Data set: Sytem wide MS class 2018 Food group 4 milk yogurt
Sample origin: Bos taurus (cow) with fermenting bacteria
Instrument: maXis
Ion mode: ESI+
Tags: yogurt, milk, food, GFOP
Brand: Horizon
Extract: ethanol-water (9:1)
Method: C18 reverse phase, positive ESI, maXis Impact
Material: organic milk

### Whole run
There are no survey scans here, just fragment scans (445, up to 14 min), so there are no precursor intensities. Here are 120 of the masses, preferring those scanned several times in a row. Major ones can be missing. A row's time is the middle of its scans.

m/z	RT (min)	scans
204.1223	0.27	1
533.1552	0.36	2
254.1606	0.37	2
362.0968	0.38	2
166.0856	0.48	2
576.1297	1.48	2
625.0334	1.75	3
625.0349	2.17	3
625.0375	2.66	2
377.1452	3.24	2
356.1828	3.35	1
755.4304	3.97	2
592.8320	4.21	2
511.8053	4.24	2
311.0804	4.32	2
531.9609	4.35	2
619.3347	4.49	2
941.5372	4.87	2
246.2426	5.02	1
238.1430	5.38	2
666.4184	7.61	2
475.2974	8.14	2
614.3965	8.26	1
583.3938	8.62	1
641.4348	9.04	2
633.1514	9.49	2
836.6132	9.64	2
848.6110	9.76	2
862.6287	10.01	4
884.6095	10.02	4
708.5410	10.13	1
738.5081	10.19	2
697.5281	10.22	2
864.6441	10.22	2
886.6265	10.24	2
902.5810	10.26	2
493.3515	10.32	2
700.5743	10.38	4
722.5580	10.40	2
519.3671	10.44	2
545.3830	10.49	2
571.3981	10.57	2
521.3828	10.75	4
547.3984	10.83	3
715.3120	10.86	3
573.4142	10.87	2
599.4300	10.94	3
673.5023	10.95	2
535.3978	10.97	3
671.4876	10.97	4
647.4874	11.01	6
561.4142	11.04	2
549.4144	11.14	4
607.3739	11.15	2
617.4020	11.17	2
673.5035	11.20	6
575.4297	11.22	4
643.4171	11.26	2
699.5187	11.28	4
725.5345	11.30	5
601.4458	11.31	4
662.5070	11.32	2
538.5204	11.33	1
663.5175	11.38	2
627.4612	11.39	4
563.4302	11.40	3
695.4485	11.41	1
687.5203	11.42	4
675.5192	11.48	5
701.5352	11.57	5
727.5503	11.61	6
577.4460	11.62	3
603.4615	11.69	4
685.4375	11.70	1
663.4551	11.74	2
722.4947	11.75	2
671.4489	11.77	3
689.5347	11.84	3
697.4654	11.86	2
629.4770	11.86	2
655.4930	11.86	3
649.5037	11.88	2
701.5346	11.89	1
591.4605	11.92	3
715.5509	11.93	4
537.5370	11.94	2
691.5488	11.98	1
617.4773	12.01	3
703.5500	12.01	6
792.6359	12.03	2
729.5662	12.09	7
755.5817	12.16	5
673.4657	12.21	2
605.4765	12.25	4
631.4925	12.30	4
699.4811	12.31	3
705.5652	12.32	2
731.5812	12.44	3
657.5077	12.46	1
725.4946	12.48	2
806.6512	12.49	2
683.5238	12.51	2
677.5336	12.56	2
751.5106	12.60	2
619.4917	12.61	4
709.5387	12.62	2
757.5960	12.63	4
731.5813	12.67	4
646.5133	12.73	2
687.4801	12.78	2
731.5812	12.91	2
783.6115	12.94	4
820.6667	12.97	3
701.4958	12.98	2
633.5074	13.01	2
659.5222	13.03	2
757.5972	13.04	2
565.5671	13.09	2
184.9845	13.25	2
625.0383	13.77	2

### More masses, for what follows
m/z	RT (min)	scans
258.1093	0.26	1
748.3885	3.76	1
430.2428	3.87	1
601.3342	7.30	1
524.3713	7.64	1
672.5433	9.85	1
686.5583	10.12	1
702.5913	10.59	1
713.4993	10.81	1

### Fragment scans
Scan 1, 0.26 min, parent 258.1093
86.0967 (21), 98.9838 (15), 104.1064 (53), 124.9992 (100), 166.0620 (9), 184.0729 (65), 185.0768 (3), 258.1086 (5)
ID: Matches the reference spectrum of Glycero-3-phosphocholine. Formula C8H20NO6P, ion [M+H]+, structure C[N+](C)(C)CCOP(=O)([O-])OCC(O)CO.
Peak assignments:
  86.0967 = C5H12N+
  98.9838 = H4O4P+
  104.1064 = C5H14NO+ choline
  124.9992 = C2H6O4P+
  166.0620 = C5H13NO3P+ (*P(=O)([O-])OCC[N+](C)(C)C)
  184.0729 = C5H15NO4P+ phosphocholine head group
  258.1086 = precursor

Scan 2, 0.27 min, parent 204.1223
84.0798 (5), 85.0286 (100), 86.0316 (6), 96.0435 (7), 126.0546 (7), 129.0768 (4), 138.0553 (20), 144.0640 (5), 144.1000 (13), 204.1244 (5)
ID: [M]+ of C9H18NO4; a weak lead is Acetylcarnitine, CC(=O)OC(CC(=O)O)C[N+](C)(C)C or something close to it. Confidence 0.56.
Peak assignments:
  84.0798 = C5H10N+
  85.0286 = C4H5O2+
  96.0435 = C5H6NO+
  126.0546 = C6H8NO2+
  138.0553 = C7H8NO2+
  204.1244 = precursor

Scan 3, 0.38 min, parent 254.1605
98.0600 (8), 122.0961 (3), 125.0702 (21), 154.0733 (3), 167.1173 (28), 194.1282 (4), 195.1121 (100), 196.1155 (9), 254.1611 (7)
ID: [M+H]+ of C11H19N5O2; a weak lead is Verpacamide A, NC(N)=NCCCC1NC(=O)C2CCCN2C1=O or something close to it. Confidence 0.68.
Peak assignments:
  98.0600 = C5H8NO+
  125.0702 = C6H9N2O+
  167.1173 = C9H15N2O+ loss of C2H5N3O
  195.1121 = C10H15N2O2+ loss of CH5N3
  254.1611 = precursor

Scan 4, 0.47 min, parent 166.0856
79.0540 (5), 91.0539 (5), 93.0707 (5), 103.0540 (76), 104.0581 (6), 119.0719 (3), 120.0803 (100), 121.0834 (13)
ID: C9H11NO2, seen as [M+H]+. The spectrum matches Phenylalanine, NC(Cc1ccccc1)C(=O)O (MSI level 2). Regioisomers cannot be ruled out by MS2.
Peak assignments:
  79.0540 = C6H7+ (*c1ccccc1)
  91.0539 = C7H7+ benzyl/tropylium
  93.0707 = C7H9+ (*Cc1ccccc1)
  103.0540 = C8H7+ loss of CH5NO2
  120.0803 = C8H10N+ phenylalanine immonium

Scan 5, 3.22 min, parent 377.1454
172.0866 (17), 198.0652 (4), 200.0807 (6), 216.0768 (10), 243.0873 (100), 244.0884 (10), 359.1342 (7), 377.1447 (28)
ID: [M+H]+ of Riboflavin (C17H20N4O6); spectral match. Cc1cc2nc3c(=O)[nH]c(=O)nc-3n(CC(O)C(O)C(O)CO)c2cc1C.
Peak assignments:
  172.0866 = C10H10N3+
  198.0652 = C11H8N3O+
  200.0807 = C11H10N3O+
  359.1342 = C17H19N4O5+ loss of H2O
  377.1447 = precursor

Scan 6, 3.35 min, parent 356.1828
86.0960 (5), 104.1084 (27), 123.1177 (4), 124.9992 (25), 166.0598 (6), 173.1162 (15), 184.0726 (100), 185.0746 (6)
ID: Likely the lipid LPC 6:0 (C14H30NO7P, [M+H]+). Confidence 0.75.
Peak assignments:
  86.0960 = C5H12N+
  123.1177 = C9H15+
  124.9992 = C2H6O4P+
  173.1162 = C9H17O3+
  184.0726 = C5H15NO4P+

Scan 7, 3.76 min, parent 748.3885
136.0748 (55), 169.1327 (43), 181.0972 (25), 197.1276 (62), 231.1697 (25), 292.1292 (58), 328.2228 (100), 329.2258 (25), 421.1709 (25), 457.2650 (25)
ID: [M+H]+ of C35H53N7O11; a weak lead is CC(C)CC(NC(=O)C(NC(=O)C1CCCN1C(=O)C(CCC(=O)O)NC(=O)C(CCC(N)=O)NC(=O)C(N)Cc1ccc(O)cc1)C(C)C)C(=O)O or something close to it. Confidence 0.52.
Peak assignments:
  136.0748 = C8H10NO+
  169.1327 = C9H17N2O+
  181.0972 = C9H13N2O2+
  197.1276 = C10H17N2O2+
  231.1697 = C11H23N2O3+

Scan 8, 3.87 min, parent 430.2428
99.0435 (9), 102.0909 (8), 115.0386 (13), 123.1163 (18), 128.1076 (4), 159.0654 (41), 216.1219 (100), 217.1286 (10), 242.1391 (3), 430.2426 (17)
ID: [M+H]+ of C21H35NO8, probably COC(=O)CCC(=O)OCCN1C(C)(C)CC(OC(=O)CCC(=O)OC)CC1(C)C. Confidence 0.78.
Candidates for C21H35NO8 [M+H]+, with the chance of each:
  0.78 COC(=O)CCC(=O)OCCN1C(C)(C)CC(OC(=O)CCC(=O)OC)CC1(C)C
  0.22 none of these
Peak assignments:
  99.0435 = C5H7O2+
  102.0909 = C5H12NO+
  115.0386 = C5H7O3+ (*C(=O)CCC(=O)OC)
  123.1163 = C9H15+
  159.0654 = C7H11O4+ (*CCOC(=O)CCC(=O)OC)
  216.1219 = C10H18NO4+
  430.2426 = precursor

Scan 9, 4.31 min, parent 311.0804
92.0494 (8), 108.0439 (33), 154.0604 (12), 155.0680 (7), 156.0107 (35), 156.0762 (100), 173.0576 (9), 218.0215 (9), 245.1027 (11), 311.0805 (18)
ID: [M+H]+ of C12H14N4O4S, probably Sulfadimethoxine, COc1cc(NS(=O)(=O)c2ccc(N)cc2)nc(OC)n1. Confidence 0.79.
Candidates for C12H14N4O4S [M+H]+, with the chance of each:
  0.79 Sulfadimethoxine, COc1cc(NS(=O)(=O)c2ccc(N)cc2)nc(OC)n1
  0.09 sulphamoprine, COc1cc(OC)nc(NS(=O)(=O)c2ccc(N)cc2)n1
  0.05 Sulfadoxine, COc1ncnc(NS(=O)(=O)c2ccc(N)cc2)c1OC
  0.07 none of these
Peak assignments:
  92.0494 = C6H6N+ (*c1ccc(N)cc1)
  108.0439 = C6H6NO+
  154.0604 = C6H8N3O2+ (*Nc1cc(OC)nc(OC)n1)
  156.0107 = C6H6NO2S+ (*S(=O)(=O)c1ccc(N)cc1)
  156.0762 = C6H10N3O2+ (*Nc1cc(OC)nc(OC)n1)
  218.0215 = C6H8N3O4S+ (*S(=O)(=O)Nc1cc(OC)nc(OC)n1)
  245.1027 = C12H13N4O2+ loss of H2O2S
  311.0805 = precursor

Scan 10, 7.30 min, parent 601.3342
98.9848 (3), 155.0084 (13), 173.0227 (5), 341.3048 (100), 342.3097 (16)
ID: Likely the lipid LPI 18:0 (C27H53O12P, [M+H]+). Confidence 0.80.
Peak assignments:
  341.3048 = C21H41O3+

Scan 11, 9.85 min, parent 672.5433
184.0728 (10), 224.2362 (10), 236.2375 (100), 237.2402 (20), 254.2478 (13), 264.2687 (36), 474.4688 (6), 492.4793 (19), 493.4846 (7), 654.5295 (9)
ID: Lipid: HexCer 32:1;O2 (C38H73NO8, [M+H]+).
Peak assignments:
  224.2362 = C15H30N+
  236.2375 = C16H30N+
  254.2478 = C16H32NO+
  264.2687 = C18H34N+
  474.4688 = C32H60NO+
  492.4793 = C32H62NO2+
  654.5295 = C38H72NO7+ loss of H2O

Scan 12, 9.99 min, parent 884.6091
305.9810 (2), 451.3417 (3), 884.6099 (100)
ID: Likely the lipid Hex2Cer 34:1;O2 (C46H87NO13, [M+Na]+). This scan alone may not settle the call. Confidence 0.73.
Peak assignments:
  305.9810 = C7H7NaO12+•
  884.6099 = precursor

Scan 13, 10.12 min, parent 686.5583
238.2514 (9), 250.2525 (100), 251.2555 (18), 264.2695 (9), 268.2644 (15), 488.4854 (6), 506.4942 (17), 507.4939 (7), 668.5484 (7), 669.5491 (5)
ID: Tentatively the lipid HexCer 33:1;O2 (C39H75NO8, [M+H]+). Confidence 0.56.
Peak assignments:
  238.2514 = C16H32N+
  250.2525 = C17H32N+
  264.2695 = C18H34N+
  268.2644 = C17H34NO+
  506.4942 = C33H64NO2+
  507.4939 = C37H63+
  668.5484 = C39H74NO7+ loss of H2O

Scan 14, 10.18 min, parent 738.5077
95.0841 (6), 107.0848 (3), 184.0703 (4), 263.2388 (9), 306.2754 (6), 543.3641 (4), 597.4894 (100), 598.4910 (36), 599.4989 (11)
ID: PE 36:5, C41H72NO8P, [M+H]+; phosphatidylethanolamine by its class-specific fragments.
Peak assignments:
  597.4894 = C39H65O4+
  599.4989 = C39H67O4+

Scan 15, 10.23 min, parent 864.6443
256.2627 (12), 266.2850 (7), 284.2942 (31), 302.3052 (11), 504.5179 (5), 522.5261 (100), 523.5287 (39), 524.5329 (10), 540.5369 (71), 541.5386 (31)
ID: Tentatively the lipid Hex2Cer 34:0;O2 (C46H89NO13, [M+H]+). Confidence 0.63.
Peak assignments:
  256.2627 = C16H34NO+
  266.2850 = C18H36N+
  284.2942 = C18H38NO+
  302.3052 = C18H40NO2+
  522.5261 = C34H68NO2+
  540.5369 = C34H70NO3+

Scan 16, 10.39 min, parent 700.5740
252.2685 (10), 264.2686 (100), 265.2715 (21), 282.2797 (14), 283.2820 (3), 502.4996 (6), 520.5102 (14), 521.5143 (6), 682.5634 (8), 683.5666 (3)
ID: HexCer 18:1;O2/16:0, C40H77NO8, [M+H]+; hexosylceramide by its class-specific fragments. Double-bond positions are not determined.
Peak assignments:
  252.2685 = C17H34N+
  264.2686 = C18H34N+
  282.2797 = C18H36NO+
  502.4996 = C34H64NO+
  520.5102 = C34H66NO2+
  682.5634 = C40H76NO7+ loss of H2O

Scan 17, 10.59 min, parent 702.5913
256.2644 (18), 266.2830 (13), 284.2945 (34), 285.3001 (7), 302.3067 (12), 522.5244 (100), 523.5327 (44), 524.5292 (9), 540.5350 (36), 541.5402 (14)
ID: Tentatively the lipid HexCer 34:0;O2 (C40H79NO8, [M+H]+). Confidence 0.64.
Peak assignments:
  256.2644 = C16H34NO+
  266.2830 = C18H36N+
  284.2945 = C18H38NO+
  302.3067 = C18H40NO2+
  522.5244 = C34H68NO2+
  540.5350 = C34H70NO3+

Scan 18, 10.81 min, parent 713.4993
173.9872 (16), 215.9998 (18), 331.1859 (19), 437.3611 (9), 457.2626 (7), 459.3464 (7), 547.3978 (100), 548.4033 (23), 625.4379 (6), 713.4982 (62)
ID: Likely the lipid SM 32:1;O2 (C37H75N2O6P, [M+K]+). This ion alone may not settle the call. Confidence 0.88.

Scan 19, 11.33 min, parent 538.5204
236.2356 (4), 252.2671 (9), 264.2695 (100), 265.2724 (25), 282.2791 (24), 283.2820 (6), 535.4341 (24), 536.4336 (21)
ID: The fragments point to ceramide: Cer 18:1;O2/16:0, C34H67NO3, [M+H]+. Double-bond positions are not determined.
Peak assignments:
  252.2671 = C17H34N+
  264.2695 = C18H34N+
  282.2791 = C18H36NO+

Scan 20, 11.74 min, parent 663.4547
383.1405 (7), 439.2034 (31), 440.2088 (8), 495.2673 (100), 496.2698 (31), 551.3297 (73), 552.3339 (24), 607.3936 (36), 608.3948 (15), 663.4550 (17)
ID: Neutral formula C42H63O4P ([M+H]+); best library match Tris(2,4-di-tert-butylphenyl)phosphate, SMILES CC(C)(C)c1ccc(OP(=O)(Oc2ccc(C(C)(C)C)cc2C(C)(C)C)Oc2ccc(C(C)(C)C)cc2C(C)(C)C)c(C(C)(C)C)c1.
Peak assignments:
  383.1405 = C22H24O4P+
  439.2034 = C26H32O4P+
  495.2673 = C30H40O4P+
  551.3297 = C34H48O4P+
  607.3936 = C38H56O4P+ loss of C4H8
  663.4550 = precursor

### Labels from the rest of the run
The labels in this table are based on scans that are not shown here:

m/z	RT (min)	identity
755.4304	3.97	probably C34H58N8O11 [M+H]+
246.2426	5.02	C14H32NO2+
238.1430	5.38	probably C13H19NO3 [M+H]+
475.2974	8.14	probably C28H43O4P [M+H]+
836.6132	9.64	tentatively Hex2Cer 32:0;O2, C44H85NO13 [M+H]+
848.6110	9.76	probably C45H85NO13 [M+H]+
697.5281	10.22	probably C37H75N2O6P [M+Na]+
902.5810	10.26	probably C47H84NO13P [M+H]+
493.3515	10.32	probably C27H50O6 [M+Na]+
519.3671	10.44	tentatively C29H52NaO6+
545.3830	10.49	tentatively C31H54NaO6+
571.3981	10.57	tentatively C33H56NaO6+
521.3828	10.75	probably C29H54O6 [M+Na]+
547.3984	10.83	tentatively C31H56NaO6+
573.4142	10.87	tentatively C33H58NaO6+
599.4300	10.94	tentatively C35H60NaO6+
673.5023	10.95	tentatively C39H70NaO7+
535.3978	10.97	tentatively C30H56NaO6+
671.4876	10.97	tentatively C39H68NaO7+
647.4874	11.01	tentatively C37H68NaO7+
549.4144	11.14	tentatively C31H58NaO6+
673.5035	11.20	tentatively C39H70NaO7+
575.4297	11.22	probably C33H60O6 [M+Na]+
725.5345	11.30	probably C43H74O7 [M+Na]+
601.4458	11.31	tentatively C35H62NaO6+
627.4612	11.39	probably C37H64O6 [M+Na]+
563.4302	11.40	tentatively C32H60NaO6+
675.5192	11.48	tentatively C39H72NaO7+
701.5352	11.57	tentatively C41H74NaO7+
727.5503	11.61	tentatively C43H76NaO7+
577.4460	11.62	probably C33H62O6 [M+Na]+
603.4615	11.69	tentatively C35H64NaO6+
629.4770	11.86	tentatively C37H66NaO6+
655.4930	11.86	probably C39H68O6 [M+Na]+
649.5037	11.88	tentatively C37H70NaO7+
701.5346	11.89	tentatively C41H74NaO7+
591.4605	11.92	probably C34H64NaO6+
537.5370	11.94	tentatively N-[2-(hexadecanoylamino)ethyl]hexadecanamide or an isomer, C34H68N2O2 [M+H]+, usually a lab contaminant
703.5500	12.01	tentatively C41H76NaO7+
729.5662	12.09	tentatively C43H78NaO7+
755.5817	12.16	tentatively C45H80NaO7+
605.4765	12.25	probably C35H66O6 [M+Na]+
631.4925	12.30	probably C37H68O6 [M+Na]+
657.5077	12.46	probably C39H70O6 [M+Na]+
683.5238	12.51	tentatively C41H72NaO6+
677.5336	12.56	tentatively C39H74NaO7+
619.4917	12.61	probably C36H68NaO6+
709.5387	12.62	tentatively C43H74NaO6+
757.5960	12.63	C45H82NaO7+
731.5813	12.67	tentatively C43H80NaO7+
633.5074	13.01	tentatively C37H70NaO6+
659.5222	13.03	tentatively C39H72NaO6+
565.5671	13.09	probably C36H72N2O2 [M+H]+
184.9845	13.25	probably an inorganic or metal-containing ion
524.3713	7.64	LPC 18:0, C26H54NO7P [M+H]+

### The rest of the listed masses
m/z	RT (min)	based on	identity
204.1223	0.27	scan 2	tentatively Acetylcarnitine or an isomer, C9H18NO4 [M]+
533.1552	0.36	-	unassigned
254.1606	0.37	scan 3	tentatively Verpacamide A or an isomer, C11H19N5O2 [M+H]+
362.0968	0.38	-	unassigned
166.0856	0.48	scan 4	putatively Phenylalanine, C9H11NO2 [M+H]+
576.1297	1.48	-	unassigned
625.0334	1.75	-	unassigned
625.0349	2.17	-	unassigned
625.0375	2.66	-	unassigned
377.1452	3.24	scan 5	putatively Riboflavin, C17H20N4O6 [M+H]+
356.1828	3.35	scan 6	likely LPC 6:0, C14H30NO7P [M+H]+
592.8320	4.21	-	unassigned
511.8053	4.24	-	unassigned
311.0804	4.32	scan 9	likely Sulfadimethoxine, C12H14N4O4S [M+H]+, often an added standard
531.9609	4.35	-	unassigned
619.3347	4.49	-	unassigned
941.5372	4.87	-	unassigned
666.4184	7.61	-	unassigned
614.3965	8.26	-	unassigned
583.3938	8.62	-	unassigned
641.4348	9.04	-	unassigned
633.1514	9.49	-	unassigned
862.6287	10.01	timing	probably [M+H]+ of the molecule that gives 884.6095 (likely Hex2Cer 34:1;O2)
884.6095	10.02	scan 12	likely Hex2Cer 34:1;O2, C46H87NO13 [M+Na]+
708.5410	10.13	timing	probably [M+Na]+ of the molecule that gives 686.5583 (tentatively HexCer 33:1;O2)
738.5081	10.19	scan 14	PE 36:5, C41H72NO8P [M+H]+
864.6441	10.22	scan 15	tentatively Hex2Cer 34:0;O2, C46H89NO13 [M+H]+
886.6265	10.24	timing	probably [M+Na]+ of the molecule that gives 864.6441 (tentatively Hex2Cer 34:0;O2)
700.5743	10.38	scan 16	HexCer 18:1;O2/16:0, C40H77NO8 [M+H]+
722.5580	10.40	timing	probably [M+Na]+ of the molecule that gives 700.5743 (HexCer 18:1;O2/16:0)
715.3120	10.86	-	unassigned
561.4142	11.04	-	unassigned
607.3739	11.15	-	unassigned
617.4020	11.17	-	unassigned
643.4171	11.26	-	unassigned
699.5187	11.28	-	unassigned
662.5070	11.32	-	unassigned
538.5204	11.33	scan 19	Cer 18:1;O2/16:0, C34H67NO3 [M+H]+
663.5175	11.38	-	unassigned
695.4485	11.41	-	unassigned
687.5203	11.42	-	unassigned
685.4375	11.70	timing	probably [M+Na]+ of the molecule that gives 663.4551 (putatively Tris(2,4-di-tert-butylphenyl)phosphate), usually a lab contaminant
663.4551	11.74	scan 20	putatively Tris(2,4-di-tert-butylphenyl)phosphate, C42H63O4P [M+H]+, usually a lab contaminant
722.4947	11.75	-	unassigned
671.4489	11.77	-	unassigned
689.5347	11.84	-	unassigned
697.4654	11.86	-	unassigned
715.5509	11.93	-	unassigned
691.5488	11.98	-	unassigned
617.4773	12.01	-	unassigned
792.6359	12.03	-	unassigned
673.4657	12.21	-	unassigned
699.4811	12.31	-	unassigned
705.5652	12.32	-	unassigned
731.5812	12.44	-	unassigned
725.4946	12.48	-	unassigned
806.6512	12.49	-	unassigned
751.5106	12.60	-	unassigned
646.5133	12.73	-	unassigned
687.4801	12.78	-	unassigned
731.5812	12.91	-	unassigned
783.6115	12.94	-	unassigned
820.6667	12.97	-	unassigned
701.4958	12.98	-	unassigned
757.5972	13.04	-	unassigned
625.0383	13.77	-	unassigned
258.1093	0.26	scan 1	putatively Glycero-3-phosphocholine, C8H20NO6P [M+H]+
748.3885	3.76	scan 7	tentatively CC(C)CC(NC(=O)C(NC(=O)C1CCCN1C(=O)C(CCC(=O)O)NC(=O)C(CCC(N)=O)NC(=O)C(N)Cc1ccc(O)cc1)C(C)C)C(=O)O or an isomer, C35H53N7O11 [M+H]+
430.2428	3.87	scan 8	likely COC(=O)CCC(=O)OCCN1C(C)(C)CC(OC(=O)CCC(=O)OC)CC1(C)C, C21H35NO8 [M+H]+, usually a lab contaminant
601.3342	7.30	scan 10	likely LPI 18:0, C27H53O12P [M+H]+
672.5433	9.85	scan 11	HexCer 32:1;O2, C38H73NO8 [M+H]+
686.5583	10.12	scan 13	tentatively HexCer 33:1;O2, C39H75NO8 [M+H]+
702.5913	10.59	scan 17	tentatively HexCer 34:0;O2, C40H79NO8 [M+H]+
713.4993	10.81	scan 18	likely SM 32:1;O2, C37H75N2O6P [M+K]+

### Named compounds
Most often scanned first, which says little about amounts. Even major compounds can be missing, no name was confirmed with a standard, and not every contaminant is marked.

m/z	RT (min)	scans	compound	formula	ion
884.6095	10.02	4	likely Hex2Cer 34:1;O2	C46H87NO13	[M+Na]+
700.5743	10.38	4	HexCer 18:1;O2/16:0	C40H77NO8	[M+H]+
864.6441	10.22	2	tentatively Hex2Cer 34:0;O2	C46H89NO13	[M+H]+
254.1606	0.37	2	tentatively Verpacamide A or an isomer	C11H19N5O2	[M+H]+
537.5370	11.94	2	tentatively N-[2-(hexadecanoylamino)ethyl]hexadecanamide or an isomer, usually a lab contaminant	C34H68N2O2	[M+H]+
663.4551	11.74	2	putatively Tris(2,4-di-tert-butylphenyl)phosphate, usually a lab contaminant	C42H63O4P	[M+H]+
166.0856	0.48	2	putatively Phenylalanine	C9H11NO2	[M+H]+
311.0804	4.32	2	likely Sulfadimethoxine, often an added standard	C12H14N4O4S	[M+H]+
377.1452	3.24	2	putatively Riboflavin	C17H20N4O6	[M+H]+
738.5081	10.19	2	PE 36:5	C41H72NO8P	[M+H]+
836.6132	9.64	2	tentatively Hex2Cer 32:0;O2	C44H85NO13	[M+H]+
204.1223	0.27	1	tentatively Acetylcarnitine or an isomer	C9H18NO4	[M]+
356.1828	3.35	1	likely LPC 6:0	C14H30NO7P	[M+H]+
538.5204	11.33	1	Cer 18:1;O2/16:0	C34H67NO3	[M+H]+
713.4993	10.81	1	likely SM 32:1;O2	C37H75N2O6P	[M+K]+
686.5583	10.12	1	tentatively HexCer 33:1;O2	C39H75NO8	[M+H]+
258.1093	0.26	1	putatively Glycero-3-phosphocholine	C8H20NO6P	[M+H]+
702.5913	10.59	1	tentatively HexCer 34:0;O2	C40H79NO8	[M+H]+
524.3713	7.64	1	LPC 18:0	C26H54NO7P	[M+H]+
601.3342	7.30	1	likely LPI 18:0	C27H53O12P	[M+H]+
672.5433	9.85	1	HexCer 32:1;O2	C38H73NO8	[M+H]+
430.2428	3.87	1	likely COC(=O)CCC(=O)OCCN1C(C)(C)CC(OC(=O)CCC(=O)OC)CC1(C)C, usually a lab contaminant	C21H35NO8	[M+H]+
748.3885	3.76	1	tentatively CC(C)CC(NC(=O)C(NC(=O)C1CCCN1C(=O)C(CCC(=O)O)NC(=O)C(CCC(N)=O)NC(=O)C(N)Cc1ccc(O)cc1)C(C)C)C(=O)O or an isomer	C35H53N7O11	[M+H]+